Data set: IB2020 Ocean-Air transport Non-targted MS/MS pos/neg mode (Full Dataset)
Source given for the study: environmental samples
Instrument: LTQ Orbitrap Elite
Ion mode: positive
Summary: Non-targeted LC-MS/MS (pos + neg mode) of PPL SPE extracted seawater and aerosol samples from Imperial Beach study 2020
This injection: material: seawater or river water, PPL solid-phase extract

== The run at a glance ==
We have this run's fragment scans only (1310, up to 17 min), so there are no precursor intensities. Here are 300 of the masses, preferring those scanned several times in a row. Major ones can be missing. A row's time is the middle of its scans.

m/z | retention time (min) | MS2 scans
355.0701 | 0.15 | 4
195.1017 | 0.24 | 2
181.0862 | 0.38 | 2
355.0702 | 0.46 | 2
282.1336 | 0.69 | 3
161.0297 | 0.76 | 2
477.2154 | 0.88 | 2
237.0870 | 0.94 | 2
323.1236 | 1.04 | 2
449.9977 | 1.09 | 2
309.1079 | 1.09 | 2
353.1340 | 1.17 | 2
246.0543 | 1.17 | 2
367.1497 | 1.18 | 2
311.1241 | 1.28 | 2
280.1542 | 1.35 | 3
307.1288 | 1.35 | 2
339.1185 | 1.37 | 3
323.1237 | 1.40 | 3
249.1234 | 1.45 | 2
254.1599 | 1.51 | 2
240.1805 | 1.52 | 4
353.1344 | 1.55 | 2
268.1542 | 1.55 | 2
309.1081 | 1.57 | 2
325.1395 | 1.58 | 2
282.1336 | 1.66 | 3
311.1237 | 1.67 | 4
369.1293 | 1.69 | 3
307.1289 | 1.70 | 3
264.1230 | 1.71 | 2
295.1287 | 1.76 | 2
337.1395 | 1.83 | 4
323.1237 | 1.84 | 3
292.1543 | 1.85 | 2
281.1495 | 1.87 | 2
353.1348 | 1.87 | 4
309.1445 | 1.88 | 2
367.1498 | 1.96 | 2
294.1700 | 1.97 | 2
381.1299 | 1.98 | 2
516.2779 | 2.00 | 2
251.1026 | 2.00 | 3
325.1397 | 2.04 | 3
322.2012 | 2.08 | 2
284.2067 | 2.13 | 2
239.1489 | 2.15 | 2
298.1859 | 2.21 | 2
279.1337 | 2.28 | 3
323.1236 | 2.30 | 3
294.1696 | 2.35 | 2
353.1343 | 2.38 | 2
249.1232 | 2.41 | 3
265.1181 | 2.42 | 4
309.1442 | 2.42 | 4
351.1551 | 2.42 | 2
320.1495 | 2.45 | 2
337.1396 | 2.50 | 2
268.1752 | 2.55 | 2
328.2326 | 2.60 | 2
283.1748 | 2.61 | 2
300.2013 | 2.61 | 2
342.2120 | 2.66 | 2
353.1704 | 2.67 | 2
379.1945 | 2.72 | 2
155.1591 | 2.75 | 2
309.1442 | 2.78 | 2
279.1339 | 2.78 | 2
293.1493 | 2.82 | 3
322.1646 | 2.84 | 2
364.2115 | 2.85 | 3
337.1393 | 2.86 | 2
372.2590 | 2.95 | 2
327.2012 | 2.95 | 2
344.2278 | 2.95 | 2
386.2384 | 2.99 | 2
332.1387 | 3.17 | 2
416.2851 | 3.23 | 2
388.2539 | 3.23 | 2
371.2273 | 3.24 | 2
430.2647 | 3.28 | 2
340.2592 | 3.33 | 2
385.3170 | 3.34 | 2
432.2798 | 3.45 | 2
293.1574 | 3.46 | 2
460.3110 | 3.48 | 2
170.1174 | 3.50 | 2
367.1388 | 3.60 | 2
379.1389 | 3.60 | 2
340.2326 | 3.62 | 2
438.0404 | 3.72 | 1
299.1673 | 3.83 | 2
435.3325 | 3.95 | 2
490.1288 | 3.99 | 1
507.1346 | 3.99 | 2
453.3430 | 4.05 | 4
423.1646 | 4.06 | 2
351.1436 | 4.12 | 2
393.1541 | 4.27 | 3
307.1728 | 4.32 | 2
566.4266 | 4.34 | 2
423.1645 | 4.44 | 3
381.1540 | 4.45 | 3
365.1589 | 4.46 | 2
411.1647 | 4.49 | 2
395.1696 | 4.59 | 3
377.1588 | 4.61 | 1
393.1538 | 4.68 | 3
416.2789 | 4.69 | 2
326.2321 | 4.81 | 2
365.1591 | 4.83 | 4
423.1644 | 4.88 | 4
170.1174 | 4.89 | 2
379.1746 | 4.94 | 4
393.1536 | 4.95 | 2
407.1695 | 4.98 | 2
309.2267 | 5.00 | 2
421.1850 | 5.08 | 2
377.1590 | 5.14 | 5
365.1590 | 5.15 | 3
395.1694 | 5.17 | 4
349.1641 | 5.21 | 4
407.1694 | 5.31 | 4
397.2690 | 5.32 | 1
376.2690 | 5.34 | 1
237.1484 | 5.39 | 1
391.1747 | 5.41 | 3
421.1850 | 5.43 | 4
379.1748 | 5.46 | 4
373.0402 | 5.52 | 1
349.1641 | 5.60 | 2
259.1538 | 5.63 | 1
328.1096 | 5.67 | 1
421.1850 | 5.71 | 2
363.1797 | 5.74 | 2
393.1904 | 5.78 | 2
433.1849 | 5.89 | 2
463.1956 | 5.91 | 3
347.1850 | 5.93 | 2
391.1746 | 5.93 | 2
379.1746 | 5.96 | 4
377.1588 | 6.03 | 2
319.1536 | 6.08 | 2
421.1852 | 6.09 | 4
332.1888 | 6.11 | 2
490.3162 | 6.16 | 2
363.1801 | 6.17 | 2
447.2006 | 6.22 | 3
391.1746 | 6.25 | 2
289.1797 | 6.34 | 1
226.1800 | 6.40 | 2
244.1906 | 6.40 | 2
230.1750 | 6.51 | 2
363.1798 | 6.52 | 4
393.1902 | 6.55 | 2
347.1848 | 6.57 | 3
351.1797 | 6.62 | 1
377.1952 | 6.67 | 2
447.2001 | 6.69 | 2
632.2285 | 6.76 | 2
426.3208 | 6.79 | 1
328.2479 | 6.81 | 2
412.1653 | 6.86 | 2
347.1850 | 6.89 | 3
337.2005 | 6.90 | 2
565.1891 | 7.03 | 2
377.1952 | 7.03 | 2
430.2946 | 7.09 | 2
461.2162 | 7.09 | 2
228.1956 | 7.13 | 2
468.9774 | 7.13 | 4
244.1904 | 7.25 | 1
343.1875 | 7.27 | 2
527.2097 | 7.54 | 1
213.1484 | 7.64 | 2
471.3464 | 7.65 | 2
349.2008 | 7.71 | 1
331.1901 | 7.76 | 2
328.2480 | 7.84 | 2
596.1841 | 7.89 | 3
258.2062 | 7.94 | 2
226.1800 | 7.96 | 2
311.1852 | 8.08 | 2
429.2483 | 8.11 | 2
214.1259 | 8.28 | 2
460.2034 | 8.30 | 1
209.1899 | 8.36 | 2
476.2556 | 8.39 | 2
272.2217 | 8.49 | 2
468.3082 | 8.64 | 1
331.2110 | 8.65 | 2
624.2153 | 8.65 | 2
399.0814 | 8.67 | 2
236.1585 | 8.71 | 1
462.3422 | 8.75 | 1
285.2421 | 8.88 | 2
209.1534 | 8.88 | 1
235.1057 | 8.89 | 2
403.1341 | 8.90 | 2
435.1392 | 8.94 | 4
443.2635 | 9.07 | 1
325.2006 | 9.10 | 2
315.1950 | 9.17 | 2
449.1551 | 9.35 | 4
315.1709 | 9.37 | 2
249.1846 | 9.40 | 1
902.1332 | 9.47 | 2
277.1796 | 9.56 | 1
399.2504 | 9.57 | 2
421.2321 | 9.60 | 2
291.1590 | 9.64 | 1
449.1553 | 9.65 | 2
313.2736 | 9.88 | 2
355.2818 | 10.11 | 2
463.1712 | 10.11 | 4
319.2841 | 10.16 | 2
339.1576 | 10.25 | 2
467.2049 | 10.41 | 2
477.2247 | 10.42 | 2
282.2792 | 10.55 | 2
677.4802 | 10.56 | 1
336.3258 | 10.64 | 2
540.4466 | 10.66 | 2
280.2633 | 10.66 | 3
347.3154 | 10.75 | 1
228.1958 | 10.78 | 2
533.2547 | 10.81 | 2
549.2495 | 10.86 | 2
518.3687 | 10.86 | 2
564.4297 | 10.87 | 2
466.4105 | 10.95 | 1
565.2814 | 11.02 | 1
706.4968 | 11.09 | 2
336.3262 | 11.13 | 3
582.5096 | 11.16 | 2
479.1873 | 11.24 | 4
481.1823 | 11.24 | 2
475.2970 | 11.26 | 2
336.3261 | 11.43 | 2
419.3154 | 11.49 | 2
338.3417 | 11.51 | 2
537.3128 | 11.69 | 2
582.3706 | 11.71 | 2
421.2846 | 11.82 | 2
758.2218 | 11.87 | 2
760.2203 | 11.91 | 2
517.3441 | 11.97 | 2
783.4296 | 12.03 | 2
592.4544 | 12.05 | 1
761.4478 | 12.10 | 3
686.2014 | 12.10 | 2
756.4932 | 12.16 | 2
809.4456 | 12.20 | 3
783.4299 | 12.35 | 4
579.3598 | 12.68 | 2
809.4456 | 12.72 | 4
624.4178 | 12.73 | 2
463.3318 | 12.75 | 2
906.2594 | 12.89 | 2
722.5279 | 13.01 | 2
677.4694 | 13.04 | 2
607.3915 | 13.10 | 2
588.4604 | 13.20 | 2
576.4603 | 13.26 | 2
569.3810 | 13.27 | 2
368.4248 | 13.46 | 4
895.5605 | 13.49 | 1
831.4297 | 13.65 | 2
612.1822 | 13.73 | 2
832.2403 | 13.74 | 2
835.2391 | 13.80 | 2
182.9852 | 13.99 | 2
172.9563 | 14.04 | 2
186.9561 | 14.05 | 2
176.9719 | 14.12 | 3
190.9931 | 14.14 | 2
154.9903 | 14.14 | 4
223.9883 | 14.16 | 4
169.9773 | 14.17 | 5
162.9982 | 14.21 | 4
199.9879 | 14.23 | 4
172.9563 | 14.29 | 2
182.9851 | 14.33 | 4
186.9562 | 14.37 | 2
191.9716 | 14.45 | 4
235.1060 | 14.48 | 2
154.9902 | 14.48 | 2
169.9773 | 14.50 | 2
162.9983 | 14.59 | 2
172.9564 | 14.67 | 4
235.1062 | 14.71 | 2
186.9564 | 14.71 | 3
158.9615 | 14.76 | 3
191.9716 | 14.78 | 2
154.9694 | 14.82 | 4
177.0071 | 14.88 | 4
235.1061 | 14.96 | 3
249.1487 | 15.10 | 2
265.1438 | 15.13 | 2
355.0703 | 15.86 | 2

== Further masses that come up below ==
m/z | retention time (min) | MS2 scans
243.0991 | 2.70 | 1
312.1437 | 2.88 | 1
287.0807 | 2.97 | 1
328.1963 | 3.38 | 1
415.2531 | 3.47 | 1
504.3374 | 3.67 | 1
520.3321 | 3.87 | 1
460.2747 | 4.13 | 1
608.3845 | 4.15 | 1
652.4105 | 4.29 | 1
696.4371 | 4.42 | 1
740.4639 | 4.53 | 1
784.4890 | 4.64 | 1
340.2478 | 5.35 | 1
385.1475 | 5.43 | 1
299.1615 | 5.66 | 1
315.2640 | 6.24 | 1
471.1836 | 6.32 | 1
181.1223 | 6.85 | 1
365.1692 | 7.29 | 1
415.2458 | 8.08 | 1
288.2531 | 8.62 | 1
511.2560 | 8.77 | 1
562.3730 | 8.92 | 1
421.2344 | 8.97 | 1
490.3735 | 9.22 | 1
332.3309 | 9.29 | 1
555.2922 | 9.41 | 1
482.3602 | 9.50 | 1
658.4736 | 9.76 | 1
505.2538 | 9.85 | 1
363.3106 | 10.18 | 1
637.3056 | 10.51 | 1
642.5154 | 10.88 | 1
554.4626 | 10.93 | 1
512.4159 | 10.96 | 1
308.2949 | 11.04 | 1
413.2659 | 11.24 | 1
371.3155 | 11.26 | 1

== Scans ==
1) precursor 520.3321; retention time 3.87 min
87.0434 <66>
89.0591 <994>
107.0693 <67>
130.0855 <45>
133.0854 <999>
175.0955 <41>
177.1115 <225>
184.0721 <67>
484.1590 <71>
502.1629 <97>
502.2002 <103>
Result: Level 3: C22H46O12 | [M+NH4]+ | undecaethylene glycol or isomer | OCCOCCOCCOCCOCCOCCOCCOCCOCCOCCOCCO.
Fragment ions: 87.0434 = C4H7O2+; 89.0591 = C4H9O2+; 133.0854 = C6H13O3+; 175.0955 = C8H15O4+; 177.1115 = C8H17O4+

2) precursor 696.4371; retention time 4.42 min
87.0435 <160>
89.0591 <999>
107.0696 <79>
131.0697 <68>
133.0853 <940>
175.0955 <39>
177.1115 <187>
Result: [M+NH4]+ of C30H62O16, probably HO-PEG15-OH, OCCOCCOCCOCCOCCOCCOCCOCCOCCOCCOCCOCCOCCOCCOCCO. (p = 0.89). Class: Organooxygen compounds.
Fragment ions: 87.0435 = C4H7O2+; 89.0591 = C4H9O2+ (piece *CCOCCO); 107.0696 = C4H11O3+ (piece *OCCOCCO); 131.0697 = C6H11O3+; 133.0853 = C6H13O3+ (piece *CCOCCOCCO); 177.1115 = C8H17O4+ (piece *CCOCCOCCOCCO)
Possible structures for C30H62O16 [M+NH4]+ (probability): HO-PEG15-OH, OCCOCCOCCOCCOCCOCCOCCOCCOCCOCCOCCOCCOCCOCCOCCO (89%); none of these (11%)

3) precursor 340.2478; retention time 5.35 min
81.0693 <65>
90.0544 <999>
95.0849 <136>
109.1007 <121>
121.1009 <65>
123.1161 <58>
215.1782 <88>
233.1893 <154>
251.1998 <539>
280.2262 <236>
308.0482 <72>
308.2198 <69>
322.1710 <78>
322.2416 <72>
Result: Tentatively the lipid FA 16:2;O amide of alanine (C19H33NO4, [M+H]+). (p = 0.67).
Fragment ions: 81.0693 = C6H9+; 90.0544 = C3H8NO2+; 95.0849 = C7H11+; 109.1007 = C8H13+; 121.1009 = C9H13+; 123.1161 = C9H15+; 215.1782 = C16H23+; 233.1893 = C16H25O+; 251.1998 = C16H27O2+; 280.2262 = C17H30NO2+; 308.2198 = C18H30NO3+

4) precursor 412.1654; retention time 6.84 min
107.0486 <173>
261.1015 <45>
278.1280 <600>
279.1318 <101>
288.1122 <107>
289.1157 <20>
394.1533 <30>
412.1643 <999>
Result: [M+H]+ of Coelenteramide (C25H21N3O3); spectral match. c1cc(O)ccc1-c1cnc(N=C(O)Cc2ccc(O)cc2)c(Cc2ccccc2)n1.
Fragment ions: 107.0486 = C7H7O+ hydroxybenzyl; 261.1015 = C17H13N2O+ (piece *c1ncc(-c2ccc(O)cc2)nc1Cc1ccccc1); 278.1280 = C17H16N3O+; 288.1122 = C18H14N3O+; 394.1533 = C25H20N3O2+; 412.1643 = C25H22N3O3+ precursor

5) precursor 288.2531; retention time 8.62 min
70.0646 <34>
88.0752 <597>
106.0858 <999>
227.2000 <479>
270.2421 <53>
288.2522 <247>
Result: Neutral formula C16H33NO3 ([M+H]+); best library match Lauryl diethanolamide, SMILES CCCCCCCCCCCC(=O)N(CCO)CCO. Branching and double-bond position are not determined by this spectrum.
Fragment ions: 70.0646 = C4H8N+; 88.0752 = C4H10NO+; 106.0858 = C4H12NO2+; 227.2000 = C14H27O2+; 270.2421 = C16H32NO2+; 288.2522 = C16H34NO3+ precursor

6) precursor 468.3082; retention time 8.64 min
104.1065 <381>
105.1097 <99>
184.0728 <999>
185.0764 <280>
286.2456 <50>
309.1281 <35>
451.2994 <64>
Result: Level 3: LPC 14:0 | C22H46NO7P | [M+H]+.
Fragment ions: 104.1065 = C5H14NO+; 184.0728 = C5H15NO4P+

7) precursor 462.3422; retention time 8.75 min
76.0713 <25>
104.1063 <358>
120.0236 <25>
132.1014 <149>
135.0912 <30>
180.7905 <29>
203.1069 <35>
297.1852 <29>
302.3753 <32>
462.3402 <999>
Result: [M+H]+ of C24H47NO7; a weak lead is LDGCC 14:0, CCCCCCCCCCCCCC(=O)OCC(O)COC(OCC[N+](C)(C)C)C(=O)[O-] or something close to it. (p = 0.57).
Fragment ions: 104.1063 = C5H14NO+; 132.1014 = C6H14NO2+; 462.3402 = C24H48NO7+ precursor

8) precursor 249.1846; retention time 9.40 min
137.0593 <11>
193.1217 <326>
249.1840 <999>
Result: [M+H]+ of C16H24O2, probably 3',5'-Bis(tert-butyl)-4'-hydroxyacetophenone, CC(=O)c1cc(C(C)(C)C)c(O)c(C(C)(C)C)c1. (p = 0.85).
Fragment ions: 193.1217 = C12H17O2+ (piece *c1cc(C(C)=O)cc(C(C)(C)C)c1O); 249.1840 = C16H25O2+ precursor
Possible structures for C16H24O2 [M+H]+ (probability): 3',5'-Bis(tert-butyl)-4'-hydroxyacetophenone, CC(=O)c1cc(C(C)(C)C)c(O)c(C(C)(C)C)c1 (85%); 1-(3,5-dibutyl-4-hydroxyphenyl)ethanone, CCCCc1cc(C(C)=O)cc(CCCC)c1O (4%); none of these (11%)

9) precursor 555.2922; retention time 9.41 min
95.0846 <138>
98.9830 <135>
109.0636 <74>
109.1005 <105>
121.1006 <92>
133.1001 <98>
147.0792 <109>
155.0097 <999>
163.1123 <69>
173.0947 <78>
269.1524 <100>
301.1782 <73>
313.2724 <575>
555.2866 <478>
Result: Tentatively the lipid LPI 16:0 (C25H49O12P, [M+H-H2O]+). A better scan would help confirm this. (p = 0.69).
Fragment ions: 95.0846 = C7H11+; 98.9830 = H4O4P+; 109.0636 = C7H9O+; 109.1005 = C8H13+; 121.1006 = C9H13+; 133.1001 = C10H13+; 147.0792 = C10H11O+; 155.0097 = C3H8O5P+; 173.0947 = C12H13O+; 269.1524 = C18H21O2+; 301.1782 = C19H25O3+; 313.2724 = C19H37O3+; 555.2866 = C25H48O11P+ precursor

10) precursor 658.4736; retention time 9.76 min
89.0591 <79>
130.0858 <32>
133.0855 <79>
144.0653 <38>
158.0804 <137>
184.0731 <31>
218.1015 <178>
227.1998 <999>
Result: Likely CCCCCCCCCCCC(=O)OCCOCCOCCOCCOCCOCCOCCOCCOCCOCCO or a close isomer (C32H64O12, [M+NH4]+). (p = 0.74).
Fragment ions: 89.0591 = C4H9O2+; 133.0855 = C6H13O3+; 158.0804 = C7H12NO3+; 218.1015 = C9H16NO5+; 227.1998 = C14H27O2+

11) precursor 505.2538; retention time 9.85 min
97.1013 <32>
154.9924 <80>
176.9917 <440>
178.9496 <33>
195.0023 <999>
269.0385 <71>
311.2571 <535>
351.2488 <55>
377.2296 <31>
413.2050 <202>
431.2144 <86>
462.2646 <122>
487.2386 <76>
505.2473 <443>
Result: Lipid LPG 16:1 (C22H43O9P, [M+Na]+); chains and positions are not fixed. (p = 0.97).
Fragment ions: 176.9917 = C3H7NaO5P+; 195.0023 = C3H9NaO6P+; 311.2571 = C19H35O3+; 351.2488 = C19H36NaO4+; 413.2050 = C19H35NaO6P+; 431.2144 = C19H37NaO7P+; 505.2473 = C22H43NaO9P+ precursor

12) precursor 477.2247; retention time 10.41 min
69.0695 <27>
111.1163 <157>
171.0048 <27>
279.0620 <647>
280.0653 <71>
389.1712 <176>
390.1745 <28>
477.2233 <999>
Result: [M+Na]+ of C27H34O6; a weak lead is CC(C)C(=O)OCC(C)(C)C(OC(=O)c1ccccc1C(=O)OCc1ccccc1)C(C)C or something close to it. (p = 0.56).
Fragment ions: 69.0695 = C5H9+; 111.1163 = C8H15+; 279.0620 = C15H12NaO4+; 389.1712 = C23H26NaO4+; 477.2233 = C27H34NaO6+ precursor

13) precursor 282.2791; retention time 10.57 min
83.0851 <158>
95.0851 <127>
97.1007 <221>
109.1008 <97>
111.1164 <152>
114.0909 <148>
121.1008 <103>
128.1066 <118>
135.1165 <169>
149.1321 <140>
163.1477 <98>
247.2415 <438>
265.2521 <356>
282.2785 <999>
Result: Tentatively the lipid FA 18:1 amide (C18H35NO, [M+H]+). (p = 0.53).
Fragment ions: 83.0851 = C6H11+; 95.0851 = C7H11+; 97.1007 = C7H13+; 109.1008 = C8H13+; 111.1164 = C8H15+; 114.0909 = C6H12NO+; 121.1008 = C9H13+; 128.1066 = C7H14NO+; 135.1165 = C10H15+; 149.1321 = C11H17+; 247.2415 = C18H31+; 265.2521 = C18H33O+; 282.2785 = C18H36NO+ precursor

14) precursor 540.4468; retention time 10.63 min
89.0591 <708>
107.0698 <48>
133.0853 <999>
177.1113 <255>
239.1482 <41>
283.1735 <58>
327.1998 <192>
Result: [M+NH4]+ of C28H58O8; a weak lead is CCCCCCCCCCCCCCOCCOCCOCCOCCOCCOCCOCCO or something close to it. (p = 0.60). Class: Organooxygen compounds.
Fragment ions: 107.0698 = C4H11O3+; 239.1482 = C10H23O6+; 283.1735 = C12H27O7+; 327.1998 = C14H31O8+

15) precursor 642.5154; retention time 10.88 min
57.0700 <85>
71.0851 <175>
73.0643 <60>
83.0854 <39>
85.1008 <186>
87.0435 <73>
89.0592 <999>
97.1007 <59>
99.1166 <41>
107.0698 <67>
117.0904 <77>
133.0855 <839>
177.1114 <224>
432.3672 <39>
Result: [M+NH4]+ of C33H68O10; a weak lead is CCCCCCCCCCCCCCCOCCOCCOCCOCCOCCOCCOCCOCCOCCO or something close to it. (p = 0.57). Class: Organooxygen compounds.
Fragment ions: 57.0700 = C4H9+; 71.0851 = C5H11+; 73.0643 = C4H9O+; 85.1008 = C6H13+; 87.0435 = C4H7O2+; 89.0592 = C4H9O2+; 97.1007 = C7H13+; 99.1166 = C7H15+; 107.0698 = C4H11O3+; 117.0904 = C6H13O2+; 133.0855 = C6H13O3+; 177.1114 = C8H17O4+

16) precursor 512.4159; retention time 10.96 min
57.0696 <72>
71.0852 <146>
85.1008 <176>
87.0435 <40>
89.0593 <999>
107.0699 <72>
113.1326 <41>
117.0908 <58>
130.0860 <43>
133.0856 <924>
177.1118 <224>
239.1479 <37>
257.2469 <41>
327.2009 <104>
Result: [M+NH4]+ of C26H54O8; a weak lead is Dodecylheptaglycol, CCCCCCCCCCCCOCCOCCOCCOCCOCCOCCOCCO or something close to it. (p = 0.69).
Fragment ions: 57.0696 = C4H9+; 71.0852 = C5H11+; 85.1008 = C6H13+; 89.0593 = C4H9O2+; 107.0699 = C4H11O3+; 113.1326 = C8H17+; 117.0908 = C6H13O2+; 133.0856 = C6H13O3+; 177.1118 = C8H17O4+; 257.2469 = C16H33O2+; 327.2009 = C14H31O8+

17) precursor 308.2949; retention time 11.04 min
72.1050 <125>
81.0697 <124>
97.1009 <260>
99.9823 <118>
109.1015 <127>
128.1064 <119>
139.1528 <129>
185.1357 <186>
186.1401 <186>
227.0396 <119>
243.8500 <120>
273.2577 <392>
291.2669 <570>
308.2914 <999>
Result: Tentatively the lipid FA 20:2 amide (C20H37NO, [M+H]+).

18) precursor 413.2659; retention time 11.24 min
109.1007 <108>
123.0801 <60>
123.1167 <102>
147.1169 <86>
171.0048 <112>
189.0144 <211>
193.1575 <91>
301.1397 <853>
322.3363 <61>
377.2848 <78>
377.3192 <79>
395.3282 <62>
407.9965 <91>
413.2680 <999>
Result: [M+Na]+ of C24H38O4; a weak lead is Diisooctyl phthalate, CC(C)CCCCCOC(=O)c1ccccc1C(=O)OCCCCCC(C)C or something close to it. (p = 0.55).
Fragment ions: 109.1007 = C8H13+; 123.0801 = C8H11O+; 123.1167 = C9H15+; 147.1169 = C11H15+; 189.0144 = C8H6NaO4+; 193.1575 = C13H21O+; 301.1397 = C16H22NaO4+; 413.2680 = C24H38NaO4+ precursor

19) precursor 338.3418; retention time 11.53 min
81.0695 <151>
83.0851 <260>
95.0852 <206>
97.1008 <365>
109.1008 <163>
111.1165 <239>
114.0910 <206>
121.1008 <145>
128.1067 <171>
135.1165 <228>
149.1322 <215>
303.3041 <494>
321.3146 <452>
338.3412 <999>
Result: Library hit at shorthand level: FA 22:1 amide | C22H43NO | [M+H]+.
Fragment ions: 81.0695 = C6H9+; 83.0851 = C6H11+; 95.0852 = C7H11+; 97.1008 = C7H13+; 109.1008 = C8H13+; 111.1165 = C8H15+; 114.0910 = C6H12NO+; 121.1008 = C9H13+; 128.1067 = C7H14NO+; 135.1165 = C10H15+; 149.1322 = C11H17+; 303.3041 = C22H39+; 321.3146 = C22H41O+; 338.3412 = C22H44NO+ precursor

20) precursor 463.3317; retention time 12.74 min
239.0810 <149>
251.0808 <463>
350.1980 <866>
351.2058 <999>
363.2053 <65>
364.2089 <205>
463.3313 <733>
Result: [M+H]+ of C30H42N2O2; a weak lead is 1,4-bis(octylamino)anthracene-9,10-dione, CCCCCCCCNc1ccc(NCCCCCCCC)c2c1C(=O)c1ccccc1C2=O or something close to it. (p = 0.53).
Fragment ions: 239.0810 = C14H11N2O2+; 251.0808 = C15H11N2O2+; 350.1980 = C22H26N2O2+•; 351.2058 = C22H27N2O2+; 363.2053 = C23H27N2O2+; 463.3313 = C30H43N2O2+ precursor
Possible structures for C30H42N2O2 [M+H]+ (probability): 1,4-bis(octylamino)anthracene-9,10-dione, CCCCCCCCNc1ccc(NCCCCCCCC)c2c1C(=O)c1ccccc1C2=O (26%); 1,4-bis(2-ethylhexylamino)anthracene-9,10-dione, CCCCC(CC)CNc1ccc(NCC(CC)CCCC)c2c1C(=O)c1ccccc1C2=O (26%); none of these (48%)

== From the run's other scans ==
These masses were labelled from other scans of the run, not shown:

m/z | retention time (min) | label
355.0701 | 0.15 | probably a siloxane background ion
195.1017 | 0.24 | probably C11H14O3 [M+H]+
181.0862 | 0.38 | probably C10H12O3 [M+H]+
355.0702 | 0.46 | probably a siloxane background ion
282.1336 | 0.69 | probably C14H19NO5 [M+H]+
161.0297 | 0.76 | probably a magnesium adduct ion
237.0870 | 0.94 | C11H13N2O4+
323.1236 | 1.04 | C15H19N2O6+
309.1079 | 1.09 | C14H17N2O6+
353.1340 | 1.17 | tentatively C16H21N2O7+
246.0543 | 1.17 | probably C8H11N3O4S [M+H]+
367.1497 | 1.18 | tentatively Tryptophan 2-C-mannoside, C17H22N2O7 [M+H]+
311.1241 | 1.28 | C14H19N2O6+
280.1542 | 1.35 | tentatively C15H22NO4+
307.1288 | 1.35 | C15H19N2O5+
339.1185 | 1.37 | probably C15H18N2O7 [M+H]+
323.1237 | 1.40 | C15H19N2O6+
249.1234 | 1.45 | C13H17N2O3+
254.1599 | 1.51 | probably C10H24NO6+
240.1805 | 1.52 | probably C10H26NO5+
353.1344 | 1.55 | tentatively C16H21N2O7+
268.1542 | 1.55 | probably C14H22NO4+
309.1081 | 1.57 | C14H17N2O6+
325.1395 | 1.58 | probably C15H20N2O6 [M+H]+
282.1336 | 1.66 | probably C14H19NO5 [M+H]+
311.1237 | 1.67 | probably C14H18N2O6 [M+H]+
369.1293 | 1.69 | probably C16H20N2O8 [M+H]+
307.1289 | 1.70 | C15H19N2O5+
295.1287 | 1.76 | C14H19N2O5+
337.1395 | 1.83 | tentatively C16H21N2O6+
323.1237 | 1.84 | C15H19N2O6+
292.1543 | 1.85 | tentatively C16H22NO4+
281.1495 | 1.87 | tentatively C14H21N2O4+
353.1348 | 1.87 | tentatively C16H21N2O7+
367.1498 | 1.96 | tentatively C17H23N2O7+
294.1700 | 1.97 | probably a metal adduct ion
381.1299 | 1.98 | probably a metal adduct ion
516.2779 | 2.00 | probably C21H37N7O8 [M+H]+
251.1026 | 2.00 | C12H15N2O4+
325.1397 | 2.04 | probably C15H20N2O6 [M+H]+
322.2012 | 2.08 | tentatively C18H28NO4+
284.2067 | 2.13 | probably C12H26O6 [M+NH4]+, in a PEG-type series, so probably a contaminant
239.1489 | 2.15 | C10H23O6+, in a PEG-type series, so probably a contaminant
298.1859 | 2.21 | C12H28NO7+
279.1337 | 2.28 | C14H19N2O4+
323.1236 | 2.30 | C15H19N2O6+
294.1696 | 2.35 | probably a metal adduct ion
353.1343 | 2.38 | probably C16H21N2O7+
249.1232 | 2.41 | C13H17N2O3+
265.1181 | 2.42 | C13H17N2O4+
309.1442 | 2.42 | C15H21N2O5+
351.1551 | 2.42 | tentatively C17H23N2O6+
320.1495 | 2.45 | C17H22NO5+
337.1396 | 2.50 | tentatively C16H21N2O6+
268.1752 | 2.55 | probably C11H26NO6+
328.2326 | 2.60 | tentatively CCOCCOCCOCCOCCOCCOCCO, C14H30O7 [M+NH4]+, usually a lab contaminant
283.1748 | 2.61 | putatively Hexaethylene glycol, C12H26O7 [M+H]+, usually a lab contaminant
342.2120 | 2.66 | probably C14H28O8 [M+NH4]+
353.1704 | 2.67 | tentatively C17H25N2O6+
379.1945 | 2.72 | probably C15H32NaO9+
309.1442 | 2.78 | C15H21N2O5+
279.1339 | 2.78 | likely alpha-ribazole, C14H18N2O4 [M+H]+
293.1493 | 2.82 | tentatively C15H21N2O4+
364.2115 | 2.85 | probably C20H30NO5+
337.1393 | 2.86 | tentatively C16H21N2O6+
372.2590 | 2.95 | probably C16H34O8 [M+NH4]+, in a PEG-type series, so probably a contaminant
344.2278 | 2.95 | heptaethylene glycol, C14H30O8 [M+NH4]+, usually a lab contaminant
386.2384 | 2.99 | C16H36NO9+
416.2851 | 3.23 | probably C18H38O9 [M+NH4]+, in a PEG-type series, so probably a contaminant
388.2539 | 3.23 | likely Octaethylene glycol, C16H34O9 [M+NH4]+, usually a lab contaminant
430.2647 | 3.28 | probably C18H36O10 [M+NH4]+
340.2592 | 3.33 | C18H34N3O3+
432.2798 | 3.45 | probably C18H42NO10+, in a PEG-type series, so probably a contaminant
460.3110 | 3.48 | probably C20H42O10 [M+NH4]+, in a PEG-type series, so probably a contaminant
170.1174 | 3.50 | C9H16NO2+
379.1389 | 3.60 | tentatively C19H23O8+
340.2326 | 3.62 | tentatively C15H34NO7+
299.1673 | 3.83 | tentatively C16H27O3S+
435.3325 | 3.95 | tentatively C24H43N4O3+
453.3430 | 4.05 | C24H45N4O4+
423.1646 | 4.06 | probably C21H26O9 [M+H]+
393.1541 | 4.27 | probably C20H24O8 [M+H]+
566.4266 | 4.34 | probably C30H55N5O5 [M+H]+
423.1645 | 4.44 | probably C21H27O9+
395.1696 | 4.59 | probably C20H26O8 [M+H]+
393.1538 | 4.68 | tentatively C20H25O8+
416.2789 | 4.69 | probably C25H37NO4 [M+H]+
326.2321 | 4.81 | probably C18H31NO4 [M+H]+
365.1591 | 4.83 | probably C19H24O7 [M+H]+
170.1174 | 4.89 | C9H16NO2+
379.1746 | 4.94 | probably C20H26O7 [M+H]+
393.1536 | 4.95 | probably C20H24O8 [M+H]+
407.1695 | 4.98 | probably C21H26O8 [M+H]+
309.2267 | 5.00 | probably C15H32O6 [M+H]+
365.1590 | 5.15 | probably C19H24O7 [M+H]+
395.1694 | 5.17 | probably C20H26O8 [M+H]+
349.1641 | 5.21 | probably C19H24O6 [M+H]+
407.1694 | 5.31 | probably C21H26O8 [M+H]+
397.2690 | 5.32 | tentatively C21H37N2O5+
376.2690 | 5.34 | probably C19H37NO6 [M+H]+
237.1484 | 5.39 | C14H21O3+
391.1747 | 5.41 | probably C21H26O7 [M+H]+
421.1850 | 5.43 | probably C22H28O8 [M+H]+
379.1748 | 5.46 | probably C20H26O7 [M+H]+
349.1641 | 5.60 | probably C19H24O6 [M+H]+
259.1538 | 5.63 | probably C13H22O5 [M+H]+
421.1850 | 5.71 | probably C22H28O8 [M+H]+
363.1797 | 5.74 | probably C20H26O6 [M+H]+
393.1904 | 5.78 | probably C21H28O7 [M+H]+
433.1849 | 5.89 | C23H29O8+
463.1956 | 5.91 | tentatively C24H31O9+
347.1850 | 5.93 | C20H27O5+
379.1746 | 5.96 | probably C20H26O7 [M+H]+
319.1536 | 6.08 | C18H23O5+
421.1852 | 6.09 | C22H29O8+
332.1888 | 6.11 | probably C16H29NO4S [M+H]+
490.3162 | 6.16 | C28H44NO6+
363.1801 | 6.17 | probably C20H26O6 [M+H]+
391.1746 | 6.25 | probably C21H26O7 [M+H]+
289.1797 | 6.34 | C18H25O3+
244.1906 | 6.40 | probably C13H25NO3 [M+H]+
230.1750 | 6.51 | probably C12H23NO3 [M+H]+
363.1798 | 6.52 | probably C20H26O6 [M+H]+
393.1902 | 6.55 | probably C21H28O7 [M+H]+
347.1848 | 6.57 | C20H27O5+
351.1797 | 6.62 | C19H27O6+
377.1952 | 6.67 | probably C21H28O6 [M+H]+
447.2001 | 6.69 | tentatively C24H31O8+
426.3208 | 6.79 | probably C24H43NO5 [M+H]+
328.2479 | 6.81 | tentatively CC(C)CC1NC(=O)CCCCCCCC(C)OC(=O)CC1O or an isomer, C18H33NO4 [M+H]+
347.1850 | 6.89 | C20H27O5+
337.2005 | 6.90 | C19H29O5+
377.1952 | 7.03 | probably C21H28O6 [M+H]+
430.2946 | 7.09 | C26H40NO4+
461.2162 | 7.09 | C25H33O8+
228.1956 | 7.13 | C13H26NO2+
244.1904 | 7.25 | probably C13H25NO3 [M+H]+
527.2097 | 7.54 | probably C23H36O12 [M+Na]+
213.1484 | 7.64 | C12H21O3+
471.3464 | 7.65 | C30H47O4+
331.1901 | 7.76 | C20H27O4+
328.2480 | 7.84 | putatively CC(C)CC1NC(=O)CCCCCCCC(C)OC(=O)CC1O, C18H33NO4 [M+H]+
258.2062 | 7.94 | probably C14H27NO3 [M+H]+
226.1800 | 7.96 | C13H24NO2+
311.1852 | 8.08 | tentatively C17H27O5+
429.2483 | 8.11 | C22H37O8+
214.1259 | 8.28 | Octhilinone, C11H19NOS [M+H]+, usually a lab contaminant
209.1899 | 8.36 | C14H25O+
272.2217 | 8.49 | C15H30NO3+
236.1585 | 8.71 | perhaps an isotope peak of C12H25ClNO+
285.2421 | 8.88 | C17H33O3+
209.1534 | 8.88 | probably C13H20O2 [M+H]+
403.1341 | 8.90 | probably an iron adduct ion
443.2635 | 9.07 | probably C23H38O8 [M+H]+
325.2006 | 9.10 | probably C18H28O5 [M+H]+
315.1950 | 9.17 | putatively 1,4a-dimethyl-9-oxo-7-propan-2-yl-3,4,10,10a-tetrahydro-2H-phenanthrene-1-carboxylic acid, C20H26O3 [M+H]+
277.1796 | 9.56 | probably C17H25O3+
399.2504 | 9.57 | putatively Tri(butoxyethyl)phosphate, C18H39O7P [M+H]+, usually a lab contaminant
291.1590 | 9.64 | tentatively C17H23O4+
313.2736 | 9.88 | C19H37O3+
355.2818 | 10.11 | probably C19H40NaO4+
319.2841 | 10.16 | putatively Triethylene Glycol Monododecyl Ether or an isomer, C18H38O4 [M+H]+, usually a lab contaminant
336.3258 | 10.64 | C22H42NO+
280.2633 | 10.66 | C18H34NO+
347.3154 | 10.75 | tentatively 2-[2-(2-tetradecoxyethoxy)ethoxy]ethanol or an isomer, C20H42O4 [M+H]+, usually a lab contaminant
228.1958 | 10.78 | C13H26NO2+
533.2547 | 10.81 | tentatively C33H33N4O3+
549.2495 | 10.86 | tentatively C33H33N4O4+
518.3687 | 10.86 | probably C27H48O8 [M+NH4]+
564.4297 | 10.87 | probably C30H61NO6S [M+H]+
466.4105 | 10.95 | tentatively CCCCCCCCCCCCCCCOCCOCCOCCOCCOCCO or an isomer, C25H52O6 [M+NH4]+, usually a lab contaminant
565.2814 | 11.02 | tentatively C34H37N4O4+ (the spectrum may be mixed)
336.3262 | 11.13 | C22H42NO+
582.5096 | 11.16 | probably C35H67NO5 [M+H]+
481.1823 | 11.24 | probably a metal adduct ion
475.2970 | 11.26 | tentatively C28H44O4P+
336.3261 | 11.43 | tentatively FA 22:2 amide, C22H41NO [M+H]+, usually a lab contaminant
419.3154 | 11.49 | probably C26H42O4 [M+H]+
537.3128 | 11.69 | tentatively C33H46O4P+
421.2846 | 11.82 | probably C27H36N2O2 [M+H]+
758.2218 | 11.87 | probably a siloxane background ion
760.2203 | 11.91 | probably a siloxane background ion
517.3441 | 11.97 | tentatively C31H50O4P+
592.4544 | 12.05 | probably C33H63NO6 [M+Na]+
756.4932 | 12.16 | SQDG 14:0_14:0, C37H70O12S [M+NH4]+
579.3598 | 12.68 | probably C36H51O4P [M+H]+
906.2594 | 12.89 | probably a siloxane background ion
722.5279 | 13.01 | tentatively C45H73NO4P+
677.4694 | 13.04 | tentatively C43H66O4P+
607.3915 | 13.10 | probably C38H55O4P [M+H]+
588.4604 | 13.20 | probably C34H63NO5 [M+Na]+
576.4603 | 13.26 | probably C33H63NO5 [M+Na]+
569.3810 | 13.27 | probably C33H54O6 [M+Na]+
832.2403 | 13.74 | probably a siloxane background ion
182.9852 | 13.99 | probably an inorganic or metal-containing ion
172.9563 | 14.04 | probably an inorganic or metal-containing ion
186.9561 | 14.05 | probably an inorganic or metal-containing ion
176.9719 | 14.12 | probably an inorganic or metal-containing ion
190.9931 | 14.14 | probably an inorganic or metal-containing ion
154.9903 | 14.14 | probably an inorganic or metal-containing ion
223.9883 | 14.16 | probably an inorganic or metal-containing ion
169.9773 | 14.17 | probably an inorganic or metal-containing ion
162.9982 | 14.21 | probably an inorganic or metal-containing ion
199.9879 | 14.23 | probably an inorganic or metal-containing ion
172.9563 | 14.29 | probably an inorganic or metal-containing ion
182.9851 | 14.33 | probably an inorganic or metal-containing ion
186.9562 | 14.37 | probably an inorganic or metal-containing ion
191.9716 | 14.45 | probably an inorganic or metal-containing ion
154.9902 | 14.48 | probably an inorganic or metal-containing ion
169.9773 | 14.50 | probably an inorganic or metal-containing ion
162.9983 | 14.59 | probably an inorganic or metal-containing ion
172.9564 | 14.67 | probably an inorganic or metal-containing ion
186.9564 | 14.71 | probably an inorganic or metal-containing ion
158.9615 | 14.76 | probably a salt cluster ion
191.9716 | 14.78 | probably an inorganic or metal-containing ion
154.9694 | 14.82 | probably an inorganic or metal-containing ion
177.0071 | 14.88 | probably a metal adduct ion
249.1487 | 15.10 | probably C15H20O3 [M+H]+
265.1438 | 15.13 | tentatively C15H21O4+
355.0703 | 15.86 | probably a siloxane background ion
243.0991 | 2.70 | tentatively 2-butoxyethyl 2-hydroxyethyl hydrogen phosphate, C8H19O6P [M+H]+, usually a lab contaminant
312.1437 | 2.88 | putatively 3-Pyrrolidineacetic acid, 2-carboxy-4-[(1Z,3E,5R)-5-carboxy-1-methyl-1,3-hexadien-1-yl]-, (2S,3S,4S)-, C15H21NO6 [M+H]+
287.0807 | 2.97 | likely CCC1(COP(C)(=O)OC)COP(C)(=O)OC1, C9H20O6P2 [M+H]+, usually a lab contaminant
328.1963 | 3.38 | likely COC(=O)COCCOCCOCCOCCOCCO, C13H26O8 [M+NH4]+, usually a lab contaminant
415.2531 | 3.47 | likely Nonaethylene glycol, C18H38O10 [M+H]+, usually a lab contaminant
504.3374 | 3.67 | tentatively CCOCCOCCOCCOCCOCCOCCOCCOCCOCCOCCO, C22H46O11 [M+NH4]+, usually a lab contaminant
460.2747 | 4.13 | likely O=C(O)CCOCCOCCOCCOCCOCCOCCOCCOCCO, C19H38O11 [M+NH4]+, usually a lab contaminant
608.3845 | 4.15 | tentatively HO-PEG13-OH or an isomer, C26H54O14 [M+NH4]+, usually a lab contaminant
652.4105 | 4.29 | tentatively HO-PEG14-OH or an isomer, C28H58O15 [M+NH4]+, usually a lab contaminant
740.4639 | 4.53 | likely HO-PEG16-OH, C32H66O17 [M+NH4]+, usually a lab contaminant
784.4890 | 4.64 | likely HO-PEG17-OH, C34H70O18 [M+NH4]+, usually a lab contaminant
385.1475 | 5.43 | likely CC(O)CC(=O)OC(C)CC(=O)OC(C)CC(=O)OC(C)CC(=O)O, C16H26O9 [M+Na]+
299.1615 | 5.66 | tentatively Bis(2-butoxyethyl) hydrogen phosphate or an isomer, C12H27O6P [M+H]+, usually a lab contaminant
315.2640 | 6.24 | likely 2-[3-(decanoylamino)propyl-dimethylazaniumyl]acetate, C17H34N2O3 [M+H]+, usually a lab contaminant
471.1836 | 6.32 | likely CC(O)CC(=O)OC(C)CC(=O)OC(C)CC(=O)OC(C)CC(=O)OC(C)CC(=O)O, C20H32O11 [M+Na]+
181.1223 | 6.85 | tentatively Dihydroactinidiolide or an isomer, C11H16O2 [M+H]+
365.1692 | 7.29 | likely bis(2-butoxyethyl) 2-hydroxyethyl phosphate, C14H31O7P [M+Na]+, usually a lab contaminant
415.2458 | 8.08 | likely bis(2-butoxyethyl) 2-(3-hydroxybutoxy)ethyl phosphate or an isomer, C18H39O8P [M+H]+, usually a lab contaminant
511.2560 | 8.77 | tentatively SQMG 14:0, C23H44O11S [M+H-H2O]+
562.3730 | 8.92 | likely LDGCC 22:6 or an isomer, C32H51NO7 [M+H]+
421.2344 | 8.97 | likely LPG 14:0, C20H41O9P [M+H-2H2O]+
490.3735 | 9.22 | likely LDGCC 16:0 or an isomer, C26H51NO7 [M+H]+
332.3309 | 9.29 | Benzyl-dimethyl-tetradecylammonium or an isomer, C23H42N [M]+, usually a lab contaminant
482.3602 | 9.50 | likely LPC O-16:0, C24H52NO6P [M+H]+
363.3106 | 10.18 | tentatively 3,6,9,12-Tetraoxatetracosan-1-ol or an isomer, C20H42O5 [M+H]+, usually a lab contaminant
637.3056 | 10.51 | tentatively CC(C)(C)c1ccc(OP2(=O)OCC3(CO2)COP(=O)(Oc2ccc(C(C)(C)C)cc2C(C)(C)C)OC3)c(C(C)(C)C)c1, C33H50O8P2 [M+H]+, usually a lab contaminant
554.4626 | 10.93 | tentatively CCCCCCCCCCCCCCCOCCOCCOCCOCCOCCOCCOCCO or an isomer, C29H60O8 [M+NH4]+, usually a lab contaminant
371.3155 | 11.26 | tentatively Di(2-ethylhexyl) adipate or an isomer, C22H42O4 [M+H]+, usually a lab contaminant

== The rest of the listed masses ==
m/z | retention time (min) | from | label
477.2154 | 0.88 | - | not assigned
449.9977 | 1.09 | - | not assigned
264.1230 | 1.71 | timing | probably [M+H-H2O]+ of the molecule that gives 282.1336 (C14H19NO5)
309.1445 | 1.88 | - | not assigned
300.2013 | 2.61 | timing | probably [M+NH4]+ of the molecule that gives 283.1748 (putatively Hexaethylene glycol), usually a lab contaminant
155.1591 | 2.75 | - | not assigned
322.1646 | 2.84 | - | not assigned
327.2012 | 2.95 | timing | probably [M+H]+ of the molecule that gives 344.2278 (heptaethylene glycol), usually a lab contaminant
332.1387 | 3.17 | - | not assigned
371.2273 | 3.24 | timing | probably [M+H]+ of the molecule that gives 388.2539 (likely Octaethylene glycol), usually a lab contaminant
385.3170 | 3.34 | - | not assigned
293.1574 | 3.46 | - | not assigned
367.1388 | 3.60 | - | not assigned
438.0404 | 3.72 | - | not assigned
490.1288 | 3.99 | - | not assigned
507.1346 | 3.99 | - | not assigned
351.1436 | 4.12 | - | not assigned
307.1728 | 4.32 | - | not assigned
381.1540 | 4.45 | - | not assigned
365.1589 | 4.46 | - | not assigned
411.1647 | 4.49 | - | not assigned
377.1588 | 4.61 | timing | probably [M+H-H2O]+ of the molecule that gives 395.1696 (C20H26O8)
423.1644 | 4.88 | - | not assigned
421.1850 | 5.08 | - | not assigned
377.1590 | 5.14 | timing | probably [M+H-H2O]+ of the molecule that gives 395.1694 (C20H26O8)
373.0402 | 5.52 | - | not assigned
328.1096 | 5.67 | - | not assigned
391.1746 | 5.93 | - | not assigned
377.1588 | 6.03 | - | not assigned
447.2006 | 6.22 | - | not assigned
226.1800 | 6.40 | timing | probably [M+H-H2O]+ of the molecule that gives 244.1906 (C13H25NO3)
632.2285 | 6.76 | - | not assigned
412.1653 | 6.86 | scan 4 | putatively Coelenteramide, C25H21N3O3 [M+H]+
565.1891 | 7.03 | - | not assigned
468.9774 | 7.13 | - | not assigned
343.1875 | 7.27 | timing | probably [M+H]+ of the molecule that gives 365.1692 (likely bis(2-butoxyethyl) 2-hydroxyethyl phosphate), usually a lab contaminant
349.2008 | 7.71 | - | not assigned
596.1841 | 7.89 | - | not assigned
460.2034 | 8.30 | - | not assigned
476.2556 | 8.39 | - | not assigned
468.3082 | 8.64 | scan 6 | LPC 14:0, C22H46NO7P [M+H]+
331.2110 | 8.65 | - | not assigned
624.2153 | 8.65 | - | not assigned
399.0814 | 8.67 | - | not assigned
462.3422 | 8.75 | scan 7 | tentatively LDGCC 14:0 or an isomer, C24H47NO7 [M+H]+
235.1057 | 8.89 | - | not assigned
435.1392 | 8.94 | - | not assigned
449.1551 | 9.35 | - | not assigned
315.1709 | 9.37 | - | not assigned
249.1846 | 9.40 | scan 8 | likely 3',5'-Bis(tert-butyl)-4'-hydroxyacetophenone, C16H24O2 [M+H]+, usually a lab contaminant
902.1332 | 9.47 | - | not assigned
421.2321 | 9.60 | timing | probably [M+Na]+ of the molecule that gives 399.2504 (putatively Tri(butoxyethyl)phosphate), usually a lab contaminant
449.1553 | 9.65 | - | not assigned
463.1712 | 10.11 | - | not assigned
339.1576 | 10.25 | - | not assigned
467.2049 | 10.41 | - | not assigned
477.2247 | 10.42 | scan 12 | tentatively CC(C)C(=O)OCC(C)(C)C(OC(=O)c1ccccc1C(=O)OCc1ccccc1)C(C)C or an isomer, C27H34O6 [M+Na]+, usually a lab contaminant
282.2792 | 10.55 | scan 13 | tentatively FA 18:1 amide, C18H35NO [M+H]+, usually a lab contaminant
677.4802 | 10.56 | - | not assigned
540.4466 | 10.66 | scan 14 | tentatively CCCCCCCCCCCCCCOCCOCCOCCOCCOCCOCCOCCO or an isomer, C28H58O8 [M+NH4]+, usually a lab contaminant
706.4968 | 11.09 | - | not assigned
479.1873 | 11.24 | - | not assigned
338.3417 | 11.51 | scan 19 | putatively FA 22:1 amide, C22H43NO [M+H]+, usually a lab contaminant
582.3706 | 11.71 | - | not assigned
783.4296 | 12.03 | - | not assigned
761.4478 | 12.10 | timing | probably [M+Na]+ of the molecule that gives 756.4932 (SQDG 14:0_14:0)
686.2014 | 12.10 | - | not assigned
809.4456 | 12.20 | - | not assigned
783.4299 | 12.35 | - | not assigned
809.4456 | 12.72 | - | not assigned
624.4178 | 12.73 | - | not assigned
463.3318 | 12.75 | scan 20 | tentatively 1,4-bis(octylamino)anthracene-9,10-dione or an isomer, C30H42N2O2 [M+H]+, usually a lab contaminant
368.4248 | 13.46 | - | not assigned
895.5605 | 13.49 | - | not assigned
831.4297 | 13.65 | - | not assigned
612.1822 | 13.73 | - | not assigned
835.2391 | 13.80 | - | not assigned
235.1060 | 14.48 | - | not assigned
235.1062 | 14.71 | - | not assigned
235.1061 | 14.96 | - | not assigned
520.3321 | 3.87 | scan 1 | tentatively undecaethylene glycol or an isomer, C22H46O12 [M+NH4]+, usually a lab contaminant
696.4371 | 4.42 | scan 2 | likely HO-PEG15-OH, C30H62O16 [M+NH4]+, usually a lab contaminant
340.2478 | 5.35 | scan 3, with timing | tentatively FA 16:2;O amide of alanine, C19H33NO4 [M+H]+, though it may just be [M+H-2H2O]+ of the molecule that gives 376.2690 (C19H37NO6)
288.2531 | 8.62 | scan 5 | putatively Lauryl diethanolamide or an isomer, C16H33NO3 [M+H]+, usually a lab contaminant
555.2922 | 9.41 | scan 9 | tentatively LPI 16:0, C25H49O12P [M+H-H2O]+
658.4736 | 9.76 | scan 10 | likely CCCCCCCCCCCC(=O)OCCOCCOCCOCCOCCOCCOCCOCCOCCOCCO or an isomer, C32H64O12 [M+NH4]+, usually a lab contaminant
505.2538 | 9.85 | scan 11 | LPG 16:1, C22H43O9P [M+Na]+
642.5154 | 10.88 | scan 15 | tentatively CCCCCCCCCCCCCCCOCCOCCOCCOCCOCCOCCOCCOCCOCCO or an isomer, C33H68O10 [M+NH4]+, usually a lab contaminant
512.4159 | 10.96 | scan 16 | tentatively Dodecylheptaglycol or an isomer, C26H54O8 [M+NH4]+, usually a lab contaminant
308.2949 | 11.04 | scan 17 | tentatively FA 20:2 amide, C20H37NO [M+H]+
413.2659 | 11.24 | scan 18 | tentatively Diisooctyl phthalate or an isomer, C24H38O4 [M+Na]+, usually a lab contaminant

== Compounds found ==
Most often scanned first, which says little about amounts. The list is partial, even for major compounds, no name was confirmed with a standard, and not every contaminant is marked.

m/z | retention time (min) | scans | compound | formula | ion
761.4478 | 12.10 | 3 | SQDG 14:0_14:0 | C37H70O12S | probably [M+Na]+
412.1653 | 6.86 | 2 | putatively Coelenteramide | C25H21N3O3 | [M+H]+
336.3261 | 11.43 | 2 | tentatively FA 22:2 amide, usually a lab contaminant | C22H41NO | [M+H]+
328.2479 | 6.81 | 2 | tentatively CC(C)CC1NC(=O)CCCCCCCC(C)OC(=O)CC1O or an isomer | C18H33NO4 | [M+H]+
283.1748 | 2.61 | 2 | putatively Hexaethylene glycol, usually a lab contaminant | C12H26O7 | [M+H]+
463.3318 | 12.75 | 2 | tentatively 1,4-bis(octylamino)anthracene-9,10-dione or an isomer, usually a lab contaminant | C30H42N2O2 | [M+H]+
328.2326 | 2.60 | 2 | tentatively CCOCCOCCOCCOCCOCCOCCO, usually a lab contaminant | C14H30O7 | [M+NH4]+
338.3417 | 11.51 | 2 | putatively FA 22:1 amide, usually a lab contaminant | C22H43NO | [M+H]+
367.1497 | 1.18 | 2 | tentatively Tryptophan 2-C-mannoside | C17H22N2O7 | [M+H]+
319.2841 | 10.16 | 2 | putatively Triethylene Glycol Monododecyl Ether or an isomer, usually a lab contaminant | C18H38O4 | [M+H]+
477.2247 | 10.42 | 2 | tentatively CC(C)C(=O)OCC(C)(C)C(OC(=O)c1ccccc1C(=O)OCc1ccccc1)C(C)C or an isomer, usually a lab contaminant | C27H34O6 | [M+Na]+
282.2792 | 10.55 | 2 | tentatively FA 18:1 amide, usually a lab contaminant | C18H35NO | [M+H]+
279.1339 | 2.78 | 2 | likely alpha-ribazole | C14H18N2O4 | [M+H]+
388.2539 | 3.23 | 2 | likely Octaethylene glycol, usually a lab contaminant | C16H34O9 | [M+NH4]+
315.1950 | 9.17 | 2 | putatively 1,4a-dimethyl-9-oxo-7-propan-2-yl-3,4,10,10a-tetrahydro-2H-phenanthrene-1-carboxylic acid | C20H26O3 | [M+H]+
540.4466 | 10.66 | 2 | tentatively CCCCCCCCCCCCCCOCCOCCOCCOCCOCCOCCOCCO or an isomer, usually a lab contaminant | C28H58O8 | [M+NH4]+
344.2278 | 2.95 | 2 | heptaethylene glycol, usually a lab contaminant | C14H30O8 | [M+NH4]+
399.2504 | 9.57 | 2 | putatively Tri(butoxyethyl)phosphate, usually a lab contaminant | C18H39O7P | [M+H]+
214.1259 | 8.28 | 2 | Octhilinone, usually a lab contaminant | C11H19NOS | [M+H]+
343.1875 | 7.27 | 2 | likely bis(2-butoxyethyl) 2-hydroxyethyl phosphate, usually a lab contaminant | C14H31O7P | probably [M+H]+
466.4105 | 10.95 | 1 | tentatively CCCCCCCCCCCCCCCOCCOCCOCCOCCOCCO or an isomer, usually a lab contaminant | C25H52O6 | [M+NH4]+
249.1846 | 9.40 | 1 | likely 3',5'-Bis(tert-butyl)-4'-hydroxyacetophenone, usually a lab contaminant | C16H24O2 | [M+H]+
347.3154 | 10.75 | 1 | tentatively 2-[2-(2-tetradecoxyethoxy)ethoxy]ethanol or an isomer, usually a lab contaminant | C20H42O4 | [M+H]+
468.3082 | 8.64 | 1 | LPC 14:0 | C22H46NO7P | [M+H]+
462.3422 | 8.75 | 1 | tentatively LDGCC 14:0 or an isomer | C24H47NO7 | [M+H]+
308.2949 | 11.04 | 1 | tentatively FA 20:2 amide | C20H37NO | [M+H]+
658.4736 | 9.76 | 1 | likely CCCCCCCCCCCC(=O)OCCOCCOCCOCCOCCOCCOCCOCCOCCOCCO or an isomer, usually a lab contaminant | C32H64O12 | [M+NH4]+
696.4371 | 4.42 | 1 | likely HO-PEG15-OH, usually a lab contaminant | C30H62O16 | [M+NH4]+
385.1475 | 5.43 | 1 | likely CC(O)CC(=O)OC(C)CC(=O)OC(C)CC(=O)OC(C)CC(=O)O | C16H26O9 | [M+Na]+
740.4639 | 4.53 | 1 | likely HO-PEG16-OH, usually a lab contaminant | C32H66O17 | [M+NH4]+
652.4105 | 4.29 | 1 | tentatively HO-PEG14-OH or an isomer, usually a lab contaminant | C28H58O15 | [M+NH4]+
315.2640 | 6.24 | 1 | likely 2-[3-(decanoylamino)propyl-dimethylazaniumyl]acetate, usually a lab contaminant | C17H34N2O3 | [M+H]+
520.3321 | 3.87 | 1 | tentatively undecaethylene glycol or an isomer, usually a lab contaminant | C22H46O12 | [M+NH4]+
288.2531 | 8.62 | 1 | putatively Lauryl diethanolamide or an isomer, usually a lab contaminant | C16H33NO3 | [M+H]+
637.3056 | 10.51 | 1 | tentatively CC(C)(C)c1ccc(OP2(=O)OCC3(CO2)COP(=O)(Oc2ccc(C(C)(C)C)cc2C(C)(C)C)OC3)c(C(C)(C)C)c1, usually a lab contaminant | C33H50O8P2 | [M+H]+
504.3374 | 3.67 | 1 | tentatively CCOCCOCCOCCOCCOCCOCCOCCOCCOCCOCCO, usually a lab contaminant | C22H46O11 | [M+NH4]+
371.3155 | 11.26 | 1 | tentatively Di(2-ethylhexyl) adipate or an isomer, usually a lab contaminant | C22H42O4 | [M+H]+
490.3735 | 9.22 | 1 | likely LDGCC 16:0 or an isomer | C26H51NO7 | [M+H]+
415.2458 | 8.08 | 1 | likely bis(2-butoxyethyl) 2-(3-hydroxybutoxy)ethyl phosphate or an isomer, usually a lab contaminant | C18H39O8P | [M+H]+
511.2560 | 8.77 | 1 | tentatively SQMG 14:0 | C23H44O11S | [M+H-H2O]+
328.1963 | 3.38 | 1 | likely COC(=O)COCCOCCOCCOCCOCCO, usually a lab contaminant | C13H26O8 | [M+NH4]+
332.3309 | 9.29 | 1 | Benzyl-dimethyl-tetradecylammonium or an isomer, usually a lab contaminant | C23H42N | [M]+
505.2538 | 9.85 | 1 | LPG 16:1 | C22H43O9P | [M+Na]+
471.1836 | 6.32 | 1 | likely CC(O)CC(=O)OC(C)CC(=O)OC(C)CC(=O)OC(C)CC(=O)OC(C)CC(=O)O | C20H32O11 | [M+Na]+
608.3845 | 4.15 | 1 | tentatively HO-PEG13-OH or an isomer, usually a lab contaminant | C26H54O14 | [M+NH4]+
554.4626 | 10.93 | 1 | tentatively CCCCCCCCCCCCCCCOCCOCCOCCOCCOCCOCCOCCO or an isomer, usually a lab contaminant | C29H60O8 | [M+NH4]+
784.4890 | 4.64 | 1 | likely HO-PEG17-OH, usually a lab contaminant | C34H70O18 | [M+NH4]+
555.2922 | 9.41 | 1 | tentatively LPI 16:0 | C25H49O12P | [M+H-H2O]+
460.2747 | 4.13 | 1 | likely O=C(O)CCOCCOCCOCCOCCOCCOCCOCCOCCO, usually a lab contaminant | C19H38O11 | [M+NH4]+
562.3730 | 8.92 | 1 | likely LDGCC 22:6 or an isomer | C32H51NO7 | [M+H]+
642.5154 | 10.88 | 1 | tentatively CCCCCCCCCCCCCCCOCCOCCOCCOCCOCCOCCOCCOCCOCCO or an isomer, usually a lab contaminant | C33H68O10 | [M+NH4]+
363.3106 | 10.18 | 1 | tentatively 3,6,9,12-Tetraoxatetracosan-1-ol or an isomer, usually a lab contaminant | C20H42O5 | [M+H]+
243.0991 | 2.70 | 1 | tentatively 2-butoxyethyl 2-hydroxyethyl hydrogen phosphate, usually a lab contaminant | C8H19O6P | [M+H]+
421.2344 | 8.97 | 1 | likely LPG 14:0 | C20H41O9P | [M+H-2H2O]+
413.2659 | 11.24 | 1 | tentatively Diisooctyl phthalate or an isomer, usually a lab contaminant | C24H38O4 | [M+Na]+
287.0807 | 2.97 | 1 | likely CCC1(COP(C)(=O)OC)COP(C)(=O)OC1, usually a lab contaminant | C9H20O6P2 | [M+H]+
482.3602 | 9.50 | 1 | likely LPC O-16:0 | C24H52NO6P | [M+H]+
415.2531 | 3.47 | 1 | likely Nonaethylene glycol, usually a lab contaminant | C18H38O10 | [M+H]+
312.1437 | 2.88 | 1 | putatively 3-Pyrrolidineacetic acid, 2-carboxy-4-[(1Z,3E,5R)-5-carboxy-1-methyl-1,3-hexadien-1-yl]-, (2S,3S,4S)- | C15H21NO6 | [M+H]+
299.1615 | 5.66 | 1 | tentatively Bis(2-butoxyethyl) hydrogen phosphate or an isomer, usually a lab contaminant | C12H27O6P | [M+H]+
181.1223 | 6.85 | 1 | tentatively Dihydroactinidiolide or an isomer | C11H16O2 | [M+H]+
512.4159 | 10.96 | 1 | tentatively Dodecylheptaglycol or an isomer, usually a lab contaminant | C26H54O8 | [M+NH4]+